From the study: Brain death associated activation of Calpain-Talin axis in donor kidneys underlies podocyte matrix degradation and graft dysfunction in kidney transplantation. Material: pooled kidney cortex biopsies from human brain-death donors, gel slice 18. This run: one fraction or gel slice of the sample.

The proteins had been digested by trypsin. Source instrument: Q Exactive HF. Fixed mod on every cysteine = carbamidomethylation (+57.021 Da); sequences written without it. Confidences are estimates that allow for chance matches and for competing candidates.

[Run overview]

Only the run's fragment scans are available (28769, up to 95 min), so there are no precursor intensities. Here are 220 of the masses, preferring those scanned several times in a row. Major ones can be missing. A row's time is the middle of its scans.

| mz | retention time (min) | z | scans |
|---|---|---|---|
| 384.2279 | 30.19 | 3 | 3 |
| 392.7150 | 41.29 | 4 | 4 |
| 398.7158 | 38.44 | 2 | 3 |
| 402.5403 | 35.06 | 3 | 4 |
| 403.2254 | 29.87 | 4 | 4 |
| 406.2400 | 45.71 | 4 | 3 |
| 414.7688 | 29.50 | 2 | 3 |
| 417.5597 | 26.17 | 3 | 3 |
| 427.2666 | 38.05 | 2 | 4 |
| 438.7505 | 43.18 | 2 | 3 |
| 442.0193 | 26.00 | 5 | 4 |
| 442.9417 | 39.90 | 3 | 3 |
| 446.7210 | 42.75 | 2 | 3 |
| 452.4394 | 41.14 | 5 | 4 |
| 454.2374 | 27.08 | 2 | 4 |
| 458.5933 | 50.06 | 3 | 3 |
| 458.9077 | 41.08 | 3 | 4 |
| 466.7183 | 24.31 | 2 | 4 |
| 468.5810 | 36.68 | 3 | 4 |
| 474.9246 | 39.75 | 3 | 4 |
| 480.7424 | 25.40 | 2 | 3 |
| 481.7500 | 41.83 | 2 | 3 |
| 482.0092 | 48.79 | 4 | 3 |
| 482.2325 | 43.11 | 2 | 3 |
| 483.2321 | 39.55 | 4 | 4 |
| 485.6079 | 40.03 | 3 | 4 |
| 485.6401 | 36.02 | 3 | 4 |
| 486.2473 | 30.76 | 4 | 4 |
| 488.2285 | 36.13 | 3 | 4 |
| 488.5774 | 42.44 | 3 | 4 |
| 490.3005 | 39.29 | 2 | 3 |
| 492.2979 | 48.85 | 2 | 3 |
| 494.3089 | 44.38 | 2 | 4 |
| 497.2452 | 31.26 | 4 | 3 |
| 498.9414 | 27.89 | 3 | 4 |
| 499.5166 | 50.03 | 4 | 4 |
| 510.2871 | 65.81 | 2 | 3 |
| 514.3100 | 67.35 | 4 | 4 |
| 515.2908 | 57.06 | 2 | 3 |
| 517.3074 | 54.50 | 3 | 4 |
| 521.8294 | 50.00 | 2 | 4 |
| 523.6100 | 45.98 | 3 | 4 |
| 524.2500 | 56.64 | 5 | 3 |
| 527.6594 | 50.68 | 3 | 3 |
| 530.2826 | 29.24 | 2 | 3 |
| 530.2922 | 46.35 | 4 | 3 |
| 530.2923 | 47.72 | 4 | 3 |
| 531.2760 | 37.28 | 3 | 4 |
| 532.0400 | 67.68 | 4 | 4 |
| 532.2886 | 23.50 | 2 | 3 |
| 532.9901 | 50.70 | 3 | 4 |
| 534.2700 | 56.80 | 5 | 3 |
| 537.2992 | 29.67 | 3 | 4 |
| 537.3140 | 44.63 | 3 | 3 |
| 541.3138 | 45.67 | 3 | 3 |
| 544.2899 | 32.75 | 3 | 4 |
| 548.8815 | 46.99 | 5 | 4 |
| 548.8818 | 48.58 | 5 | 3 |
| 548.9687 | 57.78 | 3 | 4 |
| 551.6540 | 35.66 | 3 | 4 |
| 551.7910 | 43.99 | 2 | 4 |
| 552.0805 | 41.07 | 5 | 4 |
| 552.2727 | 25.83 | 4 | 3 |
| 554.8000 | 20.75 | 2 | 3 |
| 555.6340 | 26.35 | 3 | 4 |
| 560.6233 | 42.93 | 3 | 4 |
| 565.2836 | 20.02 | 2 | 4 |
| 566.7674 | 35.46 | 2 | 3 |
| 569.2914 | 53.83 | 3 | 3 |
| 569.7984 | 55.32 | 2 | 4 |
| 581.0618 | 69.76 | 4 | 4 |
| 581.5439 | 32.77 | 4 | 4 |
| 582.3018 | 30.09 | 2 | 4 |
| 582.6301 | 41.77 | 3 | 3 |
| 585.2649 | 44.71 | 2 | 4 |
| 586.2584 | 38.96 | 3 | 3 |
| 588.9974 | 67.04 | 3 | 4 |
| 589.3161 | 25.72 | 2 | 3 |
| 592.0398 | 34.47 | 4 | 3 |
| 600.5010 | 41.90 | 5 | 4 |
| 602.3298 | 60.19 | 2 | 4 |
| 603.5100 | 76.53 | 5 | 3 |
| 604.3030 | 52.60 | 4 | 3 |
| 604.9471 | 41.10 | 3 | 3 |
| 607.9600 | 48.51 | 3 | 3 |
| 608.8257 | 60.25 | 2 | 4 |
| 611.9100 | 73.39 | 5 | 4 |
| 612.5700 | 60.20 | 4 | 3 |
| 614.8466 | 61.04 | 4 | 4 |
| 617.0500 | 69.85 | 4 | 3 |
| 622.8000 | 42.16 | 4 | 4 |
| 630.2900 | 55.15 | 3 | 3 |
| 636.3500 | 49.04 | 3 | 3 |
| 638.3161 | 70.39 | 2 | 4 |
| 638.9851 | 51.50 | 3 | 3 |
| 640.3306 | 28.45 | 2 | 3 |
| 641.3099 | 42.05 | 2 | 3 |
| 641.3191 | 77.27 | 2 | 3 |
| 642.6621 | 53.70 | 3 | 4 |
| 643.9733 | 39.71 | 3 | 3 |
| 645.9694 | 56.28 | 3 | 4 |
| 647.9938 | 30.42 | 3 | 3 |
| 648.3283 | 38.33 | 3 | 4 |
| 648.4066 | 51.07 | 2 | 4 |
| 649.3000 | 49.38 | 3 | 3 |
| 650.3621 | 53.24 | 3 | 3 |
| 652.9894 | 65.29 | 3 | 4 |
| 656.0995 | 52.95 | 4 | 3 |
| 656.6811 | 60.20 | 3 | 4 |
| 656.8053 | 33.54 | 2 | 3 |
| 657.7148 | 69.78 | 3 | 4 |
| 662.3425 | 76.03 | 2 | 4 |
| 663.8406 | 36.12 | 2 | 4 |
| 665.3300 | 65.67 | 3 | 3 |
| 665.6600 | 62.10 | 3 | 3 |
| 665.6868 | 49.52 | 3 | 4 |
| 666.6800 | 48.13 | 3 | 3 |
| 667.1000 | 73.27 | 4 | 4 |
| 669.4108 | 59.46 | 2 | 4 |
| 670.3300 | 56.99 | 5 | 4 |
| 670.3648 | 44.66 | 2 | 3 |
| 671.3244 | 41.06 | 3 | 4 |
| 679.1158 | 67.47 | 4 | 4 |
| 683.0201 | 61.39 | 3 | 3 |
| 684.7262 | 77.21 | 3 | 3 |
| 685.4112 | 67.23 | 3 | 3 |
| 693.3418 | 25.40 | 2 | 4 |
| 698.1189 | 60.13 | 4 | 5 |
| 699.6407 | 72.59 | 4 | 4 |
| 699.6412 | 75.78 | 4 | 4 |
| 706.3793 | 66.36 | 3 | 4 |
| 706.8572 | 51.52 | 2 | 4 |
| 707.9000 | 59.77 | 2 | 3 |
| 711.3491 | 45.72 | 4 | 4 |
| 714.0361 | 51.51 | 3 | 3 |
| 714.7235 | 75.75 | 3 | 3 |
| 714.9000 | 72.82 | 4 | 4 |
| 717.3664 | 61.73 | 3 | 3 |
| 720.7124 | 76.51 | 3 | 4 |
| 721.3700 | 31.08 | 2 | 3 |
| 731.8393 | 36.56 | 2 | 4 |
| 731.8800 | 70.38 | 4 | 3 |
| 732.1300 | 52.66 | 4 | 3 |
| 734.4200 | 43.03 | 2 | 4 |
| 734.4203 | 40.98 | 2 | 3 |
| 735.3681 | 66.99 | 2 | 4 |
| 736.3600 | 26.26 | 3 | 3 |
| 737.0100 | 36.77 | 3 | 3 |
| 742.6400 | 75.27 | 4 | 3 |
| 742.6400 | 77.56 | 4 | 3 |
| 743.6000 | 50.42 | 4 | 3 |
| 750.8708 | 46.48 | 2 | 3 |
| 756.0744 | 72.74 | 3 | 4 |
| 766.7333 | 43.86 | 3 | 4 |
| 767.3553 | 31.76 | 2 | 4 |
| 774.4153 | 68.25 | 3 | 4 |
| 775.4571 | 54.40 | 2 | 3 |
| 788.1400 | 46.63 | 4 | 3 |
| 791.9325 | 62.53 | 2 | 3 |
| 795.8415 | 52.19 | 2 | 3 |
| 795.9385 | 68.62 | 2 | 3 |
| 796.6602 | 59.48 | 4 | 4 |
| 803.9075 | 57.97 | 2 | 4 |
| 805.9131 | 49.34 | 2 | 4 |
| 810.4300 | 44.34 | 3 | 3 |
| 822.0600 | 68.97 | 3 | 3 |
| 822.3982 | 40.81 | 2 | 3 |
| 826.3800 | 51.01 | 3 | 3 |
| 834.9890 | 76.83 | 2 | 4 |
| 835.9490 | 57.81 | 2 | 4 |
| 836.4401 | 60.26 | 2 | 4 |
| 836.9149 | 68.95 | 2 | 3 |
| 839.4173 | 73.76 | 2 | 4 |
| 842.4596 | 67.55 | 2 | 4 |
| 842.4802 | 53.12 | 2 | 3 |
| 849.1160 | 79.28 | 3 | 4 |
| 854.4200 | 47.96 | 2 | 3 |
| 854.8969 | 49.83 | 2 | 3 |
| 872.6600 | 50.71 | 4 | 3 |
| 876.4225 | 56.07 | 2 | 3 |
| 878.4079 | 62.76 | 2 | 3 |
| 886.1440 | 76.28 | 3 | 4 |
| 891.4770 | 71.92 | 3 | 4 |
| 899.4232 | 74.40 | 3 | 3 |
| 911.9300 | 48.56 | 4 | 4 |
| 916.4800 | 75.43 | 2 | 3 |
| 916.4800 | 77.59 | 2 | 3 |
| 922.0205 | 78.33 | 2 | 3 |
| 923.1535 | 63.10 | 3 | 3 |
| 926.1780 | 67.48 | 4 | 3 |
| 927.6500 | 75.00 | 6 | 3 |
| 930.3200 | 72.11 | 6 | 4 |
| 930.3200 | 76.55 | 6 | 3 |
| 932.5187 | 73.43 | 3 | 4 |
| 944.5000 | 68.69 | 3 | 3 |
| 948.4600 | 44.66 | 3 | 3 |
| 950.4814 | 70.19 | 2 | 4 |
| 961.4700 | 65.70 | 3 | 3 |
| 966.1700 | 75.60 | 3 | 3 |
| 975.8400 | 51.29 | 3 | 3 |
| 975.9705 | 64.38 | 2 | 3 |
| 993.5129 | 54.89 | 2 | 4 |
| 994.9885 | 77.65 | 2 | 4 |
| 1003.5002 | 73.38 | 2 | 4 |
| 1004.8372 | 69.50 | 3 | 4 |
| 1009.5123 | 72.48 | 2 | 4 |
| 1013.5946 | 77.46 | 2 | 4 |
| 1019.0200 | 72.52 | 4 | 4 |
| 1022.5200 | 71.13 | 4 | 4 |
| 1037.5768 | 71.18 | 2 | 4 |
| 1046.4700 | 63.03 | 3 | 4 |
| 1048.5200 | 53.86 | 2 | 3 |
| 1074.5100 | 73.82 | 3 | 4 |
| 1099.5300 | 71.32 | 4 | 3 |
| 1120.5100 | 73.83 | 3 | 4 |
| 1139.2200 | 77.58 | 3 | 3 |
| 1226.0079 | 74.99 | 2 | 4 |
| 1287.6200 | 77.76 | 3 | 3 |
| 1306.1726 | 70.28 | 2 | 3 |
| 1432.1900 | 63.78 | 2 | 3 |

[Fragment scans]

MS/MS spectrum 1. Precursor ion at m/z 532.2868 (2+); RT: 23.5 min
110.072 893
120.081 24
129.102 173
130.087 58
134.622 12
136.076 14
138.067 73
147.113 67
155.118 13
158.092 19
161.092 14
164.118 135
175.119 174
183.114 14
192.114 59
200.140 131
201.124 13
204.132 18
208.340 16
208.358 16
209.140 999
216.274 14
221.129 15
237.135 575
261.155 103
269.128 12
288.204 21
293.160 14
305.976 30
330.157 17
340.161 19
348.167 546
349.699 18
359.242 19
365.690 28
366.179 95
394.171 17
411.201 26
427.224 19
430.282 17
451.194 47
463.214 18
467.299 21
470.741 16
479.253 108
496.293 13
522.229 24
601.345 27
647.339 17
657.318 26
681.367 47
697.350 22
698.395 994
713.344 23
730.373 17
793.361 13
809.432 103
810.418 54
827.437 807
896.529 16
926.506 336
Peak annotations: 175.119: y1 | 288.204: y2 | 359.242: y3 | 430.282: y4 | 601.345: y6 | 698.395: y7 | 349.699: y7 2+ | 827.437: y8 | 926.506: y9 | 237.135: b2 | 366.179: b3 | 158.092: y1-NH3 | 681.367: y7-NH3 | 809.432: y8-H2O | 810.418: y8-NH3 | 348.167: b3-H2O | 209.140: a2 | 340.161: PGNA internal | 411.201: PGNAA internal | 110.072: Imm-H
Best match: HVEPGNAAIR - near certain
Source protein: Hydroxyacylglutathione hydrolase, mitochondrial (HAGH, Q16775)

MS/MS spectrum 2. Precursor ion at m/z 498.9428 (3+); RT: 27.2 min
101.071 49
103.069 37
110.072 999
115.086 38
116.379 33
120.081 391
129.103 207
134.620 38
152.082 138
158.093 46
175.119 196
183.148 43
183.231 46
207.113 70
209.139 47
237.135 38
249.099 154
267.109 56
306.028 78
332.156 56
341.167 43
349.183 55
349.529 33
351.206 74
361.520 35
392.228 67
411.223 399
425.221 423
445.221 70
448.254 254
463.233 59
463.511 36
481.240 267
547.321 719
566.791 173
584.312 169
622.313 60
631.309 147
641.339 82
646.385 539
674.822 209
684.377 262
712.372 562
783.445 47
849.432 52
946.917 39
Peak annotations: 175.119: y1 | 349.183: y3 | 448.254: y4 | 547.321: y5 | 646.385: y6 | 783.445: y7 | 392.228: y7 2+ | 584.312: b5 | 641.339: b6 | 712.372: b7 | 849.432: b8 | 425.221: b8 2+ | 158.093: y1-NH3 | 332.156: y3-NH3 | 684.377: a7 | 209.139: HV-CO internal | 237.135: HV internal | 101.071: Imm-Q | 110.072: Imm-H
Best match: RLAQDGAHVVVSSR - near certain
Source protein: Dehydrogenase/reductase SDR family member 4 (DHRS4, Q9BTZ2)

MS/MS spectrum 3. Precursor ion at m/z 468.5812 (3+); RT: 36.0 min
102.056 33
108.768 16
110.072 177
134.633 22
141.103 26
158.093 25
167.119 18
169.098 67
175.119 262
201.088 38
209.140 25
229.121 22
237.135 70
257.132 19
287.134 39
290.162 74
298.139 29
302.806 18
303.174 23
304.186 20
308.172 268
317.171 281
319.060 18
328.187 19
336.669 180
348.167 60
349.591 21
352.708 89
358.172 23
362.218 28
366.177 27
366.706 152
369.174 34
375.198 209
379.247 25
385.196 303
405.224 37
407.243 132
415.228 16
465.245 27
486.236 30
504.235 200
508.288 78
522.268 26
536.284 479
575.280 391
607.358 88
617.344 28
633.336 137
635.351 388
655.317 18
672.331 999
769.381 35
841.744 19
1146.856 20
Peak annotations: 175.119: y1 | 375.198: y3 | 575.280: y5 | 672.331: y6 | 336.669: y6 2+ | 769.381: y7 | 385.196: y7 2+ | 308.172: b3 | 407.243: b4 | 536.284: b5 | 635.351: b6 | 366.706: b7 2+ | 415.228: b8 2+ | 158.093: y1-NH3 | 287.134: y2-NH3 | 358.172: y3-NH3 | 486.236: y4-H2O | 290.162: b3-H2O | 617.344: b6-H2O | 379.247: a4 | 508.288: a5 | 607.358: a6 | 141.103: PA-CO internal | 169.098: PA internal | 201.088: AE internal | 209.140: HV-CO internal | 237.135: HV internal | 298.139: PAE internal | 328.187: VEV internal | 348.167: HVE-H2O internal | 366.177: HVE internal | 465.245: HVEV internal | 102.056: Imm-E | 110.072: Imm-H
Best match: GIHVEVPPAEAER - near certain
Source protein: Electron transfer flavoprotein subunit beta (ETFB, P38117)

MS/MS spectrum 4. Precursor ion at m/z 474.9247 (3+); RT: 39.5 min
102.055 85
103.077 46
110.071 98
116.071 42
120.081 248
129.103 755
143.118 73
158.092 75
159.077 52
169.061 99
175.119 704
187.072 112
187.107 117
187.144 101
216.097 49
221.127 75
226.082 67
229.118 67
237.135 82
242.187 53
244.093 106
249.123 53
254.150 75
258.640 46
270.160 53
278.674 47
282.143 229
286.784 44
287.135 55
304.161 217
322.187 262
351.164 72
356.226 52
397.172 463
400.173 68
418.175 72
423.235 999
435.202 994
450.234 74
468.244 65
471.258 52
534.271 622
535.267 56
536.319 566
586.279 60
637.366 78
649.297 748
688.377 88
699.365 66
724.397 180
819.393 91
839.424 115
Peak annotations: 175.119: y1 | 322.187: y2 | 423.235: y3 | 536.319: y4 | 637.366: y5 | 724.397: y6 | 839.424: y7 | 534.271: y9 2+ | 242.187: b2 | 356.226: b3 | 699.365: b6 | 158.092: y1-NH3 | 468.244: b4-NH3 | 216.097: NE-CO internal | 221.127: TF-CO internal | 226.082: NE-H2O internal | 229.118: EV internal | 244.093: NE internal | 249.123: TF internal | 471.258: KNEV internal | 102.055: Imm-E | 120.081: Imm-F
Best match: IKNEVDSTLTFR - near certain
Source protein: Succinate dehydrogenase [ubiquinone] iron-sulfur subunit, mitochondrial (SDHB, P21912)

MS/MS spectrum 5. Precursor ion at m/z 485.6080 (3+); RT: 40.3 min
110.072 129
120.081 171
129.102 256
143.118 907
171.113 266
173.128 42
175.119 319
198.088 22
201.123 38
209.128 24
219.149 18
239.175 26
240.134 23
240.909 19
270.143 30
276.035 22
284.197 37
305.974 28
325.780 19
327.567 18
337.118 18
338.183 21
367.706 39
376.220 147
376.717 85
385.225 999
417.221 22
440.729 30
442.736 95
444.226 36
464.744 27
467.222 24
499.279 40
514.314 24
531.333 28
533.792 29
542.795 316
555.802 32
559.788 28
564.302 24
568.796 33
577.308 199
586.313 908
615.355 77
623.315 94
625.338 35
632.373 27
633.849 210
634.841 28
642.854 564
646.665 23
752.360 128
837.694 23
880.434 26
Peak annotations: 175.119: y1 | 531.333: y4 | 385.225: y6 2+ | 442.736: y7 2+ | 499.279: y8 2+ | 542.795: y9 2+ | 586.313: y10 2+ | 642.854: y11 2+ | 171.113: b2 | 284.197: b3 | 514.314: y4-NH3 | 615.355: y5-NH3 | 376.220: y6-H2O 2+ | 533.792: y9-H2O 2+ | 577.308: y10-H2O 2+ | 633.849: y11-H2O 2+ | 143.118: a2 | 173.128: LS-CO internal | 201.123: LS internal | 467.222: LDHT internal | 110.072: Imm-H
Best match: GLLSSLDHTSIRR - near certain
Source protein: Cytochrome c1, heme protein, mitochondrial (CYC1, P08574)

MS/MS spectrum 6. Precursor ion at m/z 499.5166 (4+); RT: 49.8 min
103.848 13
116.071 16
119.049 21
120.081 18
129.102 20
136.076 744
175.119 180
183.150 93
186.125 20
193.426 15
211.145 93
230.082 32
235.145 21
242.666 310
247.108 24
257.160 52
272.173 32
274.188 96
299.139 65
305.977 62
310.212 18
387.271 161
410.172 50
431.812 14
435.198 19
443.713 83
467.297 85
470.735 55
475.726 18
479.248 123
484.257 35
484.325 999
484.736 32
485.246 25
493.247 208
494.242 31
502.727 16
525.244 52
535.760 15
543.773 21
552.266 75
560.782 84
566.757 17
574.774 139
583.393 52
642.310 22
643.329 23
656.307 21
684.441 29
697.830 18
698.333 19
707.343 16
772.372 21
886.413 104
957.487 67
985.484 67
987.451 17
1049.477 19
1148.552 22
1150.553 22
Peak annotations: 175.119: y1 | 274.188: y2 | 387.271: y3 | 484.325: y4 | 242.666: y4 2+ | 583.393: y5 | 684.441: y6 | 643.329: b5 | 772.372: b6 | 886.413: b7 | 443.713: b7 2+ | 985.484: b8 | 493.247: b8 2+ | 1148.552: b9 | 574.774: b9 2+ | 656.307: b10 2+ | 257.160: y2-NH3 | 467.297: y4-NH3 | 435.198: b7-NH3 2+ | 484.736: b8-NH3 2+ | 697.830: b11-H2O 2+ | 957.487: a8 | 183.150: PL-CO internal | 211.145: PL internal | 310.212: VPL internal | 136.076: Imm-Y | 698.333: b11-H2O 2+ 13C
Best match: KRGWDENVYYTVPLVR - near certain
Source protein: Protein NipSnap homolog 1 (NIPSNAP1, Q9BPW8)

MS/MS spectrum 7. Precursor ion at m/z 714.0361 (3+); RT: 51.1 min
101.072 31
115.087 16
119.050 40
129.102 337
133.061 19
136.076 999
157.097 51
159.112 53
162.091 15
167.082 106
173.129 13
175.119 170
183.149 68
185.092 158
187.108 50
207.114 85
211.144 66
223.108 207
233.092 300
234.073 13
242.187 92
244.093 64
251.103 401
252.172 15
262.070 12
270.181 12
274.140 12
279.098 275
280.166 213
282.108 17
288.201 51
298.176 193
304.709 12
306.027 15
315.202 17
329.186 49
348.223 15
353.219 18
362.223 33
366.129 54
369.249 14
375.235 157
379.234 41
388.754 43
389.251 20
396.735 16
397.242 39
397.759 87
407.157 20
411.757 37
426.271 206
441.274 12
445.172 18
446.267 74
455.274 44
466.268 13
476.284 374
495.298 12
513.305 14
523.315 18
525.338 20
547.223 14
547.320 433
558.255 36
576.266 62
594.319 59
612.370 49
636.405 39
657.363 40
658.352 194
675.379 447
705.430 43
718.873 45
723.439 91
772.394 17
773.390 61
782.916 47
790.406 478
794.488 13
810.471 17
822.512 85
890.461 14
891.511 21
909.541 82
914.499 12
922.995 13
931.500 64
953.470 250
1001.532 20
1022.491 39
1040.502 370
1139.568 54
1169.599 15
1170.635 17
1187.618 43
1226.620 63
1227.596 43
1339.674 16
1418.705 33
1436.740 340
Peak annotations: 175.119: y1 | 288.201: y2 | 375.235: y3 | 476.284: y4 | 547.320: y5 | 675.379: y6 | 790.406: y7 | 953.470: y8 | 1040.502: y9 | 1139.568: y10 | 1339.674: y12 | 1436.740: y13 | 718.873: y13 2+ | 782.916: y14 2+ | 931.500: y17 2+ | 279.098: b2 | 576.266: b5 | 914.499: b8 | 1001.532: b9 | 594.319: b11 2+ | 657.363: y6-H2O | 658.352: y6-NH3 | 329.186: y6-H2O 2+ | 772.394: y7-H2O | 1022.491: y9-H2O | 922.995: y17-NH3 2+ | 445.172: b4-H2O | 558.255: b5-H2O | 251.103: a2 | 157.097: PS-CO internal | 159.112: SV-CO internal | 167.082: PS-H2O internal | 183.149: PL-CO internal | 185.092: PS internal | 187.108: SV internal | 211.144: PL internal | 242.187: LK internal | 244.093: DQ internal | 274.140: SVS internal | 280.166: PSL-H2O internal | 298.176: PSL internal | 366.129: SYD internal | 397.242: PLSV internal | 407.157: YDQ internal | 426.271: PSLK internal | 636.405: PSLKPL internal | 101.072: Imm-Q | 136.076: Imm-Y
Best match: YDPSLKPLSVSYDQATSLR - near certain
Source protein: Carbonic anhydrase 2 (CA2, P00918)

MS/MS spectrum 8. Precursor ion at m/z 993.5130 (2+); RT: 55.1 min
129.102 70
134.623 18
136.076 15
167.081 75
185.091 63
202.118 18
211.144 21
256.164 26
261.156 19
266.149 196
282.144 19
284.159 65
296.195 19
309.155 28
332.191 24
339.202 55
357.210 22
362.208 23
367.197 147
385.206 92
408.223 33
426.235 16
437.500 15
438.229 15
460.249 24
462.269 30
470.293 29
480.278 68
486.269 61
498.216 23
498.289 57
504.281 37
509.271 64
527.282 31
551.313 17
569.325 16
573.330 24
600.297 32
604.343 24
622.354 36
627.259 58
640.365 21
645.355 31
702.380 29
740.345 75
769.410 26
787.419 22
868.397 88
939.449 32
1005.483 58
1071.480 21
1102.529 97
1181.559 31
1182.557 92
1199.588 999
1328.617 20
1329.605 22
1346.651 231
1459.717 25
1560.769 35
Peak annotations: 261.156: y2 | 332.191: y3 | 460.249: y4 | 573.330: y5 | 702.380: y6 | 1005.483: y9 | 1102.529: y10 | 1199.588: y11 | 600.297: y11 2+ | 1346.651: y12 | 1459.717: y13 | 1560.769: y14 | 426.235: b5 | 527.282: b6 | 640.365: b7 | 787.419: b8 | 129.102: y1-H2O | 1181.559: y11-H2O | 1182.557: y11-NH3 | 309.155: b4-H2O | 408.223: b5-H2O | 509.271: b6-H2O | 622.354: b7-H2O | 769.410: b8-H2O | 167.081: PS-H2O internal | 185.091: PS internal | 266.149: PSV-H2O internal | 282.144: PPS internal | 284.159: PSV internal | 362.208: TLF internal | 385.206: PSVT internal | 498.216: PPSSE internal | 498.289: PSVTL internal | 627.259: PPSSEE internal | 645.355: PSVTLF internal
Best match: AAPSVTLFPPSSEELQANK - near certain
Source protein: Immunoglobulin lambda constant 2 (IGLC2, P0DOY2) (or a close relative)

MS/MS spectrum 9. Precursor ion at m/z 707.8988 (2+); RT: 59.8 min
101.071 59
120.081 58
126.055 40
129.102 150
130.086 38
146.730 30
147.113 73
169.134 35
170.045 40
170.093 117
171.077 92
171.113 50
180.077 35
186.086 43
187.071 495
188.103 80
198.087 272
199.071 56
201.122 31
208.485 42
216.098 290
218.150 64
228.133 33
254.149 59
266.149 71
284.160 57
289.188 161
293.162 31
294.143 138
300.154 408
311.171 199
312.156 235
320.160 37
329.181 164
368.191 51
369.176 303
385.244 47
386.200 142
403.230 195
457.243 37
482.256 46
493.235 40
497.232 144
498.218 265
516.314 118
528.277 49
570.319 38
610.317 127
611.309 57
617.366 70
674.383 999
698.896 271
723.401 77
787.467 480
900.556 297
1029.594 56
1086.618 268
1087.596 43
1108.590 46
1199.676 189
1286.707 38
Peak annotations: 147.113: y1 | 218.150: y2 | 289.188: y3 | 403.230: y4 | 516.314: y5 | 617.366: y6 | 674.383: y7 | 787.467: y8 | 900.556: y9 | 1029.594: y10 | 1086.618: y11 | 216.098: b2 | 329.181: b3 | 386.200: b4 | 129.102: y1-H2O | 130.086: y1-NH3 | 201.122: y2-NH3 | 198.087: b2-H2O | 199.071: b2-NH3 | 311.171: b3-H2O | 312.156: b3-NH3 | 368.191: b4-H2O | 369.176: b4-NH3 | 497.232: b5-H2O | 498.218: b5-NH3 | 610.317: b6-H2O | 611.309: b6-NH3 | 723.401: b7-H2O | 1108.590: b11-H2O | 101.071: a1 | 188.103: a2 | 698.896: parent-H2O 2+ | 171.113: LG internal | 186.086: NA internal | 187.071: GE internal | 228.133: LN internal | 300.154: LGE internal | 385.244: LIGT internal
Best match: QSLGELIGTLNAAK - near certain
Source protein: Triosephosphate isomerase (TPI1, P60174)

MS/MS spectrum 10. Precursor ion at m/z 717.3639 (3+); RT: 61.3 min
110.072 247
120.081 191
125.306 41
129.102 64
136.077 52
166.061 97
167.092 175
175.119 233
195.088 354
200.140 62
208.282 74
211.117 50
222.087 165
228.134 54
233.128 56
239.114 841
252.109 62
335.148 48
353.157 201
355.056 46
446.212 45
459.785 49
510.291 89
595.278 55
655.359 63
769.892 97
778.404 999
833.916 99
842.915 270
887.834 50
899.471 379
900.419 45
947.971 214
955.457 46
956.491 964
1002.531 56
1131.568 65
Peak annotations: 175.119: y1 | 510.291: y8 2+ | 778.404: y12 2+ | 899.471: y14 2+ | 956.491: y15 2+ | 239.114: b2 | 353.157: b3 | 595.278: b5 | 655.359: y5-NH3 | 769.892: y12-NH3 2+ | 833.916: y13-H2O 2+ | 947.971: y15-NH3 2+ | 335.148: b3-H2O | 211.117: a2 | 200.140: NL-CO internal | 228.134: NL internal | 252.109: HN internal | 110.072: Imm-H | 120.081: Imm-F | 136.077: Imm-Y
Best match: THNLEPYFESFINNLRR - very likely
Source protein: Keratin, type II cytoskeletal 1 (KRT1, P04264) (or a close relative), a common contaminant

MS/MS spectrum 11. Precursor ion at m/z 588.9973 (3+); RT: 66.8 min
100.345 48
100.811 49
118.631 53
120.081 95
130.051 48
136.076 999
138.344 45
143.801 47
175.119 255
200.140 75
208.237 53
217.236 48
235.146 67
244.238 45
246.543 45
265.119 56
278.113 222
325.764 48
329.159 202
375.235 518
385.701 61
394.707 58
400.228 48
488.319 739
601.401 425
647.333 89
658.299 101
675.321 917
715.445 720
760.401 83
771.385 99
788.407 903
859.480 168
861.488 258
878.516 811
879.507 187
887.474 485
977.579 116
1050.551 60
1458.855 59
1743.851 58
Peak annotations: 175.119: y1 | 375.235: y3 | 488.319: y4 | 601.401: y5 | 715.445: y6 | 878.516: y7 | 977.579: y8 | 675.321: b5 | 788.407: b6 | 394.707: b6 2+ | 887.474: b7 | 861.488: y7-NH3 | 658.299: b5-NH3 | 329.159: b5-H2O 2+ | 771.385: b6-NH3 | 385.701: b6-H2O 2+ | 859.480: a7 | 278.113: YN internal | 120.081: Imm-F | 136.076: Imm-Y
Best match: QNRFEIVYNLLSLR - near certain
Source protein: NADH dehydrogenase [ubiquinone] iron-sulfur protein 3, mitochondrial (NDUFS3, O75489)

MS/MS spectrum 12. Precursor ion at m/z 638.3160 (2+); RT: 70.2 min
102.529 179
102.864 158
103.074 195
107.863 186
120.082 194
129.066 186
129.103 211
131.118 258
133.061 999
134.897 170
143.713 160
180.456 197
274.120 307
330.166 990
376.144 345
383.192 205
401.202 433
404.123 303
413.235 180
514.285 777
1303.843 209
Peak annotations: 133.061: y1 | 376.144: y4 | 330.166: b3 | 401.202: b4 | 514.285: b5 | 383.192: b4-H2O | 129.066: AG internal | 274.120: LC internal | 404.123: CAGD internal | 413.235: DLAL internal
Best match: TDLALILCAGDN - very likely
Source protein: Calbindin (CALB1, P05937)

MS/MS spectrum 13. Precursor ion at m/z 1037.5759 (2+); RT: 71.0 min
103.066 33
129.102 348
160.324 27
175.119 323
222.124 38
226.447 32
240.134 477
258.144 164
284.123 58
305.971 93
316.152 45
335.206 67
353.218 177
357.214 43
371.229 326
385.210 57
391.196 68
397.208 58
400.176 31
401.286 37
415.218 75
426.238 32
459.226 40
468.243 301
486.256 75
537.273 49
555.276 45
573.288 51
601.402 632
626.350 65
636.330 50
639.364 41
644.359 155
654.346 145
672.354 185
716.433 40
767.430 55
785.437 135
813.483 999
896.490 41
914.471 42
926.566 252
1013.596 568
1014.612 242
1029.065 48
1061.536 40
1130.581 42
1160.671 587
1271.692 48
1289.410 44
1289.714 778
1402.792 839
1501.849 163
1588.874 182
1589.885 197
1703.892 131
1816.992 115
Peak annotations: 175.119: y1 | 401.286: y3 | 601.402: y5 | 716.433: y6 | 813.483: y7 | 926.566: y8 | 1013.596: y9 | 1160.671: y10 | 1289.714: y11 | 1402.792: y12 | 1501.849: y13 | 1588.874: y14 | 1703.892: y15 | 1816.992: y16 | 258.144: b2 | 371.229: b3 | 486.256: b4 | 573.288: b5 | 672.354: b6 | 785.437: b7 | 914.471: b8 | 1061.536: b9 | 1271.692: y11-H2O | 240.134: b2-H2O | 353.218: b3-H2O | 468.243: b4-H2O | 555.276: b5-H2O | 654.346: b6-H2O | 767.430: b7-H2O | 1130.581: b10-H2O | 644.359: a6 | 1029.065: parent-NH3 2+ | 316.152: LDS internal | 357.214: KLD internal | 415.218: LDSV internal | 1589.885: y14 13C
Best match: EKLDSVIEFSIPDSLLIR - near certain
Source protein: Adenylate kinase 2, mitochondrial (AK2, P54819)

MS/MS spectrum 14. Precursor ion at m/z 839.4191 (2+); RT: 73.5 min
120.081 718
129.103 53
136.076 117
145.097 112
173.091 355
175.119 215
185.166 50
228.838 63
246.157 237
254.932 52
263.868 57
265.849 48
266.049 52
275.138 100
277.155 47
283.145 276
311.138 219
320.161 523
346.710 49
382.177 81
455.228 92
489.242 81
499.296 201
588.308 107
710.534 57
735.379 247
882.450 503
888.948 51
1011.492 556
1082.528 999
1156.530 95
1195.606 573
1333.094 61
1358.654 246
Peak annotations: 175.119: y1 | 246.157: y2 | 489.242: y4 | 588.308: y5 | 735.379: y6 | 882.450: y7 | 1011.492: y8 | 1082.528: y9 | 1195.606: y10 | 173.091: b2 | 320.161: b3 | 145.097: a2 | 277.155: YL internal | 283.145: FY-CO internal | 311.138: FY internal | 382.177: AFY internal | 120.081: Imm-F | 136.076: Imm-Y
Best match: TAFYLAEFFVNEAR - near certain
Source protein: Gamma-glutamyl hydrolase (GGH, Q92820)

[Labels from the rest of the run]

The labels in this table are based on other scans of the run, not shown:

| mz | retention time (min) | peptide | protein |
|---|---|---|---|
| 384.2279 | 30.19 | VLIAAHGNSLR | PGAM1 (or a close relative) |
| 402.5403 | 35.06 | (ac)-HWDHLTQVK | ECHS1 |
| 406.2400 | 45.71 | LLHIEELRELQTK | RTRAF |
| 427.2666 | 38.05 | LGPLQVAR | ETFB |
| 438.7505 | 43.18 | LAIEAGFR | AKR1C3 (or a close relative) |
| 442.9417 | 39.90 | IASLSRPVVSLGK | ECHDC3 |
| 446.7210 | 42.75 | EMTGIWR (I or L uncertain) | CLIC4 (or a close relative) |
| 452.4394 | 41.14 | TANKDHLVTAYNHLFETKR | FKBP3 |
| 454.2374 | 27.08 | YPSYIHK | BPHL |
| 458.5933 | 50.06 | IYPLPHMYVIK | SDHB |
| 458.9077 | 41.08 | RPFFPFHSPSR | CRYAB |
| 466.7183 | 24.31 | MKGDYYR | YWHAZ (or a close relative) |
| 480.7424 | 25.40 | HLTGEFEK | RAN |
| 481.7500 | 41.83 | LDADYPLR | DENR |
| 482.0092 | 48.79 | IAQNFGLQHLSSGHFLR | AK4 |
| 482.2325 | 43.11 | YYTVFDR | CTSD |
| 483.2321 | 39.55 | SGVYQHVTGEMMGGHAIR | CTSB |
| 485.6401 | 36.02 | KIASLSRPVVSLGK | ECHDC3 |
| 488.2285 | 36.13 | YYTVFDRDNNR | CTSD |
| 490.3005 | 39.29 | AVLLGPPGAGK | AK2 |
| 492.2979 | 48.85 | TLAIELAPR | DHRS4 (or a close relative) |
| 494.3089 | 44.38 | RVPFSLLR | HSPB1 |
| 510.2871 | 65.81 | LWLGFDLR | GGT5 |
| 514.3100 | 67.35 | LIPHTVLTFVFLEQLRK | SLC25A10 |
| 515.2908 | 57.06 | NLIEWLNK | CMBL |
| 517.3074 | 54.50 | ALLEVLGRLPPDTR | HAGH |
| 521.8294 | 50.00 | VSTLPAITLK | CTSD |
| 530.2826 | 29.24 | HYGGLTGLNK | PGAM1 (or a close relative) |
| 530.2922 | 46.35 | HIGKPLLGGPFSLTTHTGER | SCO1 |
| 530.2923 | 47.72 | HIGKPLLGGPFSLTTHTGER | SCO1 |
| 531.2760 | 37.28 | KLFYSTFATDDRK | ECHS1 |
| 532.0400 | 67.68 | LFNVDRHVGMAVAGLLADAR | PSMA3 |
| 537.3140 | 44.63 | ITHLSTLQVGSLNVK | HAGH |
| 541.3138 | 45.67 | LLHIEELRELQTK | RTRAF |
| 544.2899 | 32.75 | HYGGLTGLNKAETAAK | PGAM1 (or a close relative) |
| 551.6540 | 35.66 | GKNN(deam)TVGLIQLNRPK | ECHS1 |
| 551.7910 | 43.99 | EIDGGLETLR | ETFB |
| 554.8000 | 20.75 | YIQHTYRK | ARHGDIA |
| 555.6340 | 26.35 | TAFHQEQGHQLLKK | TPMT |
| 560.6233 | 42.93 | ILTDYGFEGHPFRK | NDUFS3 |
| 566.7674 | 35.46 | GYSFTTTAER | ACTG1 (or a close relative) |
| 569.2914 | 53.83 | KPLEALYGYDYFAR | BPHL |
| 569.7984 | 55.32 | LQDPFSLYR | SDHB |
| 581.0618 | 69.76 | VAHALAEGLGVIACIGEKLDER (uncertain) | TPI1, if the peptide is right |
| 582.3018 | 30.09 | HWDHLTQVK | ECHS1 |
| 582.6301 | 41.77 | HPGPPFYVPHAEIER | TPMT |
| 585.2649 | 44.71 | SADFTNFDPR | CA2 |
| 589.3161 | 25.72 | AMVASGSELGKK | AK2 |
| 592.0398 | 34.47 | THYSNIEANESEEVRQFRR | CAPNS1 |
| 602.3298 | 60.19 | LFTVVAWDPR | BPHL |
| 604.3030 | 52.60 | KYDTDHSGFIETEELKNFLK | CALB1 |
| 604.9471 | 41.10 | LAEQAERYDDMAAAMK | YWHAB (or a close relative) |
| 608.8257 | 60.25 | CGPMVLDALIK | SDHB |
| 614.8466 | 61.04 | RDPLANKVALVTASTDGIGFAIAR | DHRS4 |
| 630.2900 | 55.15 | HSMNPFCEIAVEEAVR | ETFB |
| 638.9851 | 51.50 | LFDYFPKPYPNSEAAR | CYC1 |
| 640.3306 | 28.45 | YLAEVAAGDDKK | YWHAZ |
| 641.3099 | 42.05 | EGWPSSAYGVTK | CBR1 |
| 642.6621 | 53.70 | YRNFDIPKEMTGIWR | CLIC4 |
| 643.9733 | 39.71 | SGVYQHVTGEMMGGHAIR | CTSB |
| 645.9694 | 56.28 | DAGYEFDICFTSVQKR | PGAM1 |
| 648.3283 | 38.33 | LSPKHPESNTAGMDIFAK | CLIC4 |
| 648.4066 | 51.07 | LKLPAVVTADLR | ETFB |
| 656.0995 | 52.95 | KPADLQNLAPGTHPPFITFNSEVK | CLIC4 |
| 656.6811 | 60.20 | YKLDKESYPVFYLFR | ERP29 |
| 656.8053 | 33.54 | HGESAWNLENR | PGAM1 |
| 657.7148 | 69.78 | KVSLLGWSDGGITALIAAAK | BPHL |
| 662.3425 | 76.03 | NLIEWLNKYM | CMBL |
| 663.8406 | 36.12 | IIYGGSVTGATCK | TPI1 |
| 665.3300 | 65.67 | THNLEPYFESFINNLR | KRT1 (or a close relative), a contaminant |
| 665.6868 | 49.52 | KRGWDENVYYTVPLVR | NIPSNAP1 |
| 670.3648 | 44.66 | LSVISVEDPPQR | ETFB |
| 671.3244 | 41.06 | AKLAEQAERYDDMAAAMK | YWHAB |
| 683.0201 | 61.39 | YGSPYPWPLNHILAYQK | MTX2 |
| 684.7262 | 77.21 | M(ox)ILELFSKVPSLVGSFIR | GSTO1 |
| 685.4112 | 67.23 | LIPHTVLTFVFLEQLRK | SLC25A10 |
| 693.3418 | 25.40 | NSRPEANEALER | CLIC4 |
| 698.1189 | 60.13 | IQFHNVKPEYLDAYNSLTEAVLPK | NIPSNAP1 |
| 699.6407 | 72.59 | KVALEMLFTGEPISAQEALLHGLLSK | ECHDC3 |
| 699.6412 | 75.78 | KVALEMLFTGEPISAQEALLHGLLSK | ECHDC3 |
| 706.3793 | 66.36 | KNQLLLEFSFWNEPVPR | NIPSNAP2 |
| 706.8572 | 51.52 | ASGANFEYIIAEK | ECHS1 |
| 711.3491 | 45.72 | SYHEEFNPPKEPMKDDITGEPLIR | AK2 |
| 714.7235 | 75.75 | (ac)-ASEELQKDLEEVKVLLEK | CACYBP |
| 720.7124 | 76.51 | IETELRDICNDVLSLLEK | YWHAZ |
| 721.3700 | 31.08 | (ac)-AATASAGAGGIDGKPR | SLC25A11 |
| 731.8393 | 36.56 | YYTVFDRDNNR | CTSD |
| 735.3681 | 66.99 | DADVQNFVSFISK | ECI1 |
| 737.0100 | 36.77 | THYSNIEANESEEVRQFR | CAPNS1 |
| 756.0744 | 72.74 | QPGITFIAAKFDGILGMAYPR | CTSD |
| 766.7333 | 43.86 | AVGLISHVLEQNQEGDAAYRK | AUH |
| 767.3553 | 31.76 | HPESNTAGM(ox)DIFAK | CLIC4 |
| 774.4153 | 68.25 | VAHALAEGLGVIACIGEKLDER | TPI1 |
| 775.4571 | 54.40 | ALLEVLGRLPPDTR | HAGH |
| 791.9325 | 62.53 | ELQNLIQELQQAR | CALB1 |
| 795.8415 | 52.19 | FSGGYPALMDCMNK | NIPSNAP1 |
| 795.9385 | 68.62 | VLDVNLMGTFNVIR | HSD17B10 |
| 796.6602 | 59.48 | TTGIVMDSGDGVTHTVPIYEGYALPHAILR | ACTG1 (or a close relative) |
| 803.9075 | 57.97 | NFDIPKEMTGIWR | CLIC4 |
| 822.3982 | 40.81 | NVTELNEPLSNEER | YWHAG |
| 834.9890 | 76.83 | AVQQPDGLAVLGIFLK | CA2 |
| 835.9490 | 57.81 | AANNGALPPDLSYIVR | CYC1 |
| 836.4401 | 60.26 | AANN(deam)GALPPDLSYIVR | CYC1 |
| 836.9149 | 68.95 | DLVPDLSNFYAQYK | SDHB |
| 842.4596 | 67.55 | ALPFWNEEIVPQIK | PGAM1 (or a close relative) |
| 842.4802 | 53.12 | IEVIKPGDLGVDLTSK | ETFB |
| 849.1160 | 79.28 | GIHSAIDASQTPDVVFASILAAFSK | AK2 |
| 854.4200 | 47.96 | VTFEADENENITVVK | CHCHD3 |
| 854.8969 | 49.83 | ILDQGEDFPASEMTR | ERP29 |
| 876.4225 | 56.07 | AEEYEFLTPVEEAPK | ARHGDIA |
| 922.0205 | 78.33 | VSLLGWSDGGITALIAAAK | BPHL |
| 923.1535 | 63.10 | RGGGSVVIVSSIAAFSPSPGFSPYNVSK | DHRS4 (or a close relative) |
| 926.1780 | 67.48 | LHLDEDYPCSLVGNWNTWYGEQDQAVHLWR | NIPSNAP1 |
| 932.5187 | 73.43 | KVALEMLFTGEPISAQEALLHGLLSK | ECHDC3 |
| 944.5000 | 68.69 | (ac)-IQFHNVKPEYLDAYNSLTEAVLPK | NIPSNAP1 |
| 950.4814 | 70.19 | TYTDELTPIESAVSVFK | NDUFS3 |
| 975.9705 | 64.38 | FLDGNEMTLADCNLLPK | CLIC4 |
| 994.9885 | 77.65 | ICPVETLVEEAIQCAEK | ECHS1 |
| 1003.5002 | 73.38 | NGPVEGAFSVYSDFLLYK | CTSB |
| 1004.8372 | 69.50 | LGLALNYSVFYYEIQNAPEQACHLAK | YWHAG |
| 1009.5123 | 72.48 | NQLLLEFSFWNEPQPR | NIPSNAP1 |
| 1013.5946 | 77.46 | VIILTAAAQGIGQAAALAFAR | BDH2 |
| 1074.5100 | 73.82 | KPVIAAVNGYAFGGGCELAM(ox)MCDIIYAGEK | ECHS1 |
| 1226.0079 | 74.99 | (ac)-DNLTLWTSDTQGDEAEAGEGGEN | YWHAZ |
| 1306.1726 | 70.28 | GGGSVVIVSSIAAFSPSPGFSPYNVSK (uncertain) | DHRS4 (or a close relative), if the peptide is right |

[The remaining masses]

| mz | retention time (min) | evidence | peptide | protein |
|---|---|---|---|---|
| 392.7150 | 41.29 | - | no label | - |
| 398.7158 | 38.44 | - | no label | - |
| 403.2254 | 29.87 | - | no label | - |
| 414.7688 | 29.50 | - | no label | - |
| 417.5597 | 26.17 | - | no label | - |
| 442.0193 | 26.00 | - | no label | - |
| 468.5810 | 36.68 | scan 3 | GIHVEVPPAEAER | ETFB |
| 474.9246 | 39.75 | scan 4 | IKNEVDSTLTFR | SDHB |
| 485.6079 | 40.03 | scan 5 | GLLSSLDHTSIRR | CYC1 |
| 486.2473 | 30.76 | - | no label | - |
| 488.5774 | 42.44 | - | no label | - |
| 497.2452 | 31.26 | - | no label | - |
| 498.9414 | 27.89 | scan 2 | RLAQDGAHVVVSSR | DHRS4 |
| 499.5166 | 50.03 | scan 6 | KRGWDENVYYTVPLVR | NIPSNAP1 |
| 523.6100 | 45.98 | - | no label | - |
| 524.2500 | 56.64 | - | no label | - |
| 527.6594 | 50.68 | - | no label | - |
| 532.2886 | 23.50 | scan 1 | HVEPGNAAIR | HAGH |
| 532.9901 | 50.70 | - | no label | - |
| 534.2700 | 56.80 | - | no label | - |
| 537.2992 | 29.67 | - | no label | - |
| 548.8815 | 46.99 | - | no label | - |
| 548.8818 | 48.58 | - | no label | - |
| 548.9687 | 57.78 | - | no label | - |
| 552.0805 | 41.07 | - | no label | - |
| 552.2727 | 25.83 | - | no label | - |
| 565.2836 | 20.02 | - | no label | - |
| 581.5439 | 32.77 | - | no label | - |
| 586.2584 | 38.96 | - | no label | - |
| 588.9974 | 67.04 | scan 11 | QNRFEIVYNLLSLR | NDUFS3 |
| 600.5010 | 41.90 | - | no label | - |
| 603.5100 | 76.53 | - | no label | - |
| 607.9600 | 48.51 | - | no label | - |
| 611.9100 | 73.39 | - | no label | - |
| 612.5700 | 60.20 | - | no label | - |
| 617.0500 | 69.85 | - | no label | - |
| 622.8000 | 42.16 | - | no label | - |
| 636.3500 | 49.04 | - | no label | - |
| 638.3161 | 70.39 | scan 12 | TDLALILCAGDN | CALB1 |
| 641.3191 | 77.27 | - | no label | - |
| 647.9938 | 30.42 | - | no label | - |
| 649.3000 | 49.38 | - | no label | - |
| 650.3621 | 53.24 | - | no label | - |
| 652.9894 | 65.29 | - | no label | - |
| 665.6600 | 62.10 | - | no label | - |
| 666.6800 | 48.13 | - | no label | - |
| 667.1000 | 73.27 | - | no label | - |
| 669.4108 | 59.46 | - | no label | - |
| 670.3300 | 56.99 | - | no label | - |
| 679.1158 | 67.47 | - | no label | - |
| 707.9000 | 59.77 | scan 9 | QSLGELIGTLNAAK | TPI1 |
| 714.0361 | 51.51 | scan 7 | YDPSLKPLSVSYDQATSLR | CA2 |
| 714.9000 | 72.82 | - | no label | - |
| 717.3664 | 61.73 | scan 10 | THNLEPYFESFINNLRR | KRT1 (or a close relative), a contaminant |
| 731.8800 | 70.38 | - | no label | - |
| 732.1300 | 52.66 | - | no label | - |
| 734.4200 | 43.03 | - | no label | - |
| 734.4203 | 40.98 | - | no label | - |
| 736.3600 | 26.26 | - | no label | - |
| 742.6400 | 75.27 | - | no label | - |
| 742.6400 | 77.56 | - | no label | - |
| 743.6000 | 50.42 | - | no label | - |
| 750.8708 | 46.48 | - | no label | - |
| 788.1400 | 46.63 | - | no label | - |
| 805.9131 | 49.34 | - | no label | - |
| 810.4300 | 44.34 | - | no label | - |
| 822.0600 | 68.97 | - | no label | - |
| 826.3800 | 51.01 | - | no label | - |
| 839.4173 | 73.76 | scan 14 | TAFYLAEFFVNEAR | GGH |
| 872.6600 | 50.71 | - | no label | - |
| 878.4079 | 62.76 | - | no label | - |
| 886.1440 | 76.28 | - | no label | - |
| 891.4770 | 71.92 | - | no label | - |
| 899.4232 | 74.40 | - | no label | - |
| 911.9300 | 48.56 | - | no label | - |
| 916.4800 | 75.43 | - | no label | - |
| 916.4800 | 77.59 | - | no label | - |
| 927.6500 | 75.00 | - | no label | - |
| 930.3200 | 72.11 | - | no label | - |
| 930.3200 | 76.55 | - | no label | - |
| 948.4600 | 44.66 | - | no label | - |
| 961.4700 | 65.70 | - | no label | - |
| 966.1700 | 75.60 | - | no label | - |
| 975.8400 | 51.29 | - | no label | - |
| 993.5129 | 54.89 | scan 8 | AAPSVTLFPPSSEELQANK | IGLC2 (or a close relative) |
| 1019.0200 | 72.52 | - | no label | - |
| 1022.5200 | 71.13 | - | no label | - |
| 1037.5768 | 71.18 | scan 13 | EKLDSVIEFSIPDSLLIR | AK2 |
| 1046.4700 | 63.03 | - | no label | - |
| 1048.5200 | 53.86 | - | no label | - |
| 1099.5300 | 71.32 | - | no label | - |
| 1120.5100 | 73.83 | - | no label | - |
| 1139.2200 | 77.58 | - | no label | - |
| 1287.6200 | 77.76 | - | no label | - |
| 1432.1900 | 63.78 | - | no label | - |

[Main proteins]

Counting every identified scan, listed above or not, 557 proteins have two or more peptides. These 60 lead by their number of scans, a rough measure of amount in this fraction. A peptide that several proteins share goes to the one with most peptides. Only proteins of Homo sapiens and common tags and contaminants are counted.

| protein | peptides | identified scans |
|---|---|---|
| Enoyl-CoA hydratase, mitochondrial (ECHS1, P30084) | 44 | 375 |
| Electron transfer flavoprotein subunit beta (ETFB, P38117) | 33 | 158 |
| Adenylate kinase 2, mitochondrial (AK2, P54819) | 31 | 152 |
| Phosphoglycerate mutase 1 (PGAM1, P18669) | 28 | 149 |
| Protein NipSnap homolog 1 (NIPSNAP1, Q9BPW8) | 26 | 104 |
| Serine hydrolase BPHL (BPHL, Q86WA6) | 24 | 95 |
| Cathepsin D (CTSD, P07339) | 27 | 89 |
| Triosephosphate isomerase (TPI1, P60174) | 28 | 88 |
| Carbonic anhydrase 2 (CA2, P00918) | 26 | 88 |
| Succinate dehydrogenase [ubiquinone] iron-sulfur subunit, mitochondrial (SDHB, P21912) | 30 | 86 |
| 14-3-3 protein zeta/delta (YWHAZ, P63104) | 30 | 84 |
| Chloride intracellular channel protein 4 (CLIC4, Q9Y696) | 24 | 82 |
| Dehydrogenase/reductase SDR family member 4 (DHRS4, Q9BTZ2) | 20 | 77 |
| Enoyl-CoA hydratase domain-containing protein 3, mitochondrial (ECHDC3, Q96DC8) | 24 | 75 |
| Calbindin (CALB1, P05937) | 28 | 66 |
| Heat shock protein beta-1 (HSPB1, P04792) | 22 | 61 |
| Glutathione S-transferase A1 (GSTA1, P08263) | 16 | 54 |
| Carboxymethylenebutenolidase homolog (CMBL, Q96DG6) | 26 | 53 |
| Actin, cytoplasmic 2 (ACTG1, P63261) | 24 | 51 |
| Rho GDP-dissociation inhibitor 1 (ARHGDIA, P52565) | 18 | 50 |
| Glutathione S-transferase omega-1 (GSTO1, P78417) | 24 | 49 |
| Methylglutaconyl-CoA hydratase, mitochondrial (AUH, Q13825) | 27 | 48 |
| 14-3-3 protein beta/alpha (YWHAB, P31946) | 21 | 47 |
| 14-3-3 protein gamma (YWHAG, P61981) | 20 | 47 |
| Calpain small subunit 1 (CAPNS1, P04632) | 19 | 46 |
| Proteasome subunit alpha type-7 (PSMA7, O14818) | 20 | 45 |
| Cytochrome c1, heme protein, mitochondrial (CYC1, P08574) | 16 | 45 |
| L-xylulose reductase (DCXR, Q7Z4W1) | 22 | 44 |
| Endoplasmic reticulum resident protein 29 (ERP29, P30040) | 21 | 44 |
| Keratin, type II cytoskeletal 1 (KRT1, P04264), a common contaminant | 32 | 43 |
| Mitochondrial dicarboxylate carrier (SLC25A10, Q9UBX3) | 21 | 43 |
| Adenylate kinase 4, mitochondrial (AK4, P27144) | 17 | 43 |
| Enoyl-CoA delta isomerase 1, mitochondrial (ECI1, P42126) | 12 | 42 |
| 14-3-3 protein theta (YWHAQ, P27348) | 21 | 38 |
| NADH dehydrogenase [ubiquinone] iron-sulfur protein 3, mitochondrial (NDUFS3, O75489) | 19 | 37 |
| Cathepsin B (CTSB, P07858) | 13 | 37 |
| B-cell receptor-associated protein 31 (BCAP31, P51572) | 25 | 36 |
| Albumin (ALB, P02769, Bos taurus), a common contaminant | 24 | 35 |
| Peptidyl-prolyl cis-trans isomerase FKBP3 (FKBP3, Q00688) | 21 | 35 |
| MICOS complex subunit MIC19 (CHCHD3, Q9NX63) | 27 | 32 |
| Calcyclin-binding protein (CACYBP, Q9HB71) | 19 | 31 |
| Metaxin-2 (MTX2, O75431) | 17 | 31 |
| Keratin, type I cytoskeletal 10 (KRT10, P13645), a common contaminant | 24 | 30 |
| Proteasome subunit alpha type-3 (PSMA3, P25788) | 17 | 30 |
| Sepiapterin reductase (SPR, P35270) | 16 | 30 |
| ATP synthase F(1) complex subunit alpha, mitochondrial (ATP5F1A, P25705) | 22 | 29 |
| Pyridoxine-5'-phosphate oxidase (PNPO, Q9NVS9) | 18 | 29 |
| Haloacid dehalogenase-like hydrolase domain-containing protein 3 (HDHD3, Q9BSH5) | 15 | 29 |
| GTP-binding nuclear protein Ran (RAN, P62826) | 14 | 28 |
| Tumor protein D54 (TPD52L2, O43399) | 21 | 27 |
| Beta-hexosaminidase subunit beta (HEXB, P07686) | 20 | 27 |
| RNA transcription, translation and transport factor protein (RTRAF, Q9Y224) | 20 | 26 |
| Hydroxyacylglutathione hydrolase, mitochondrial (HAGH, Q16775) | 15 | 26 |
| ATP synthase F(1) complex subunit beta, mitochondrial (ATP5F1B, P06576) | 18 | 25 |
| Protein NipSnap homolog 2 (NIPSNAP2, O75323) | 16 | 25 |
| Translational activator of cytochrome c oxidase 1 (TACO1, Q9BSH4) | 16 | 25 |
| 6-phosphogluconolactonase (PGLS, O95336) | 13 | 25 |
| ADP/ATP translocase 2 (SLC25A5, P05141) | 21 | 24 |
| 60 kDa heat shock protein, mitochondrial (HSPD1, P10809) | 20 | 24 |
| Protein SCO1 homolog, mitochondrial (SCO1, O75880) | 11 | 24 |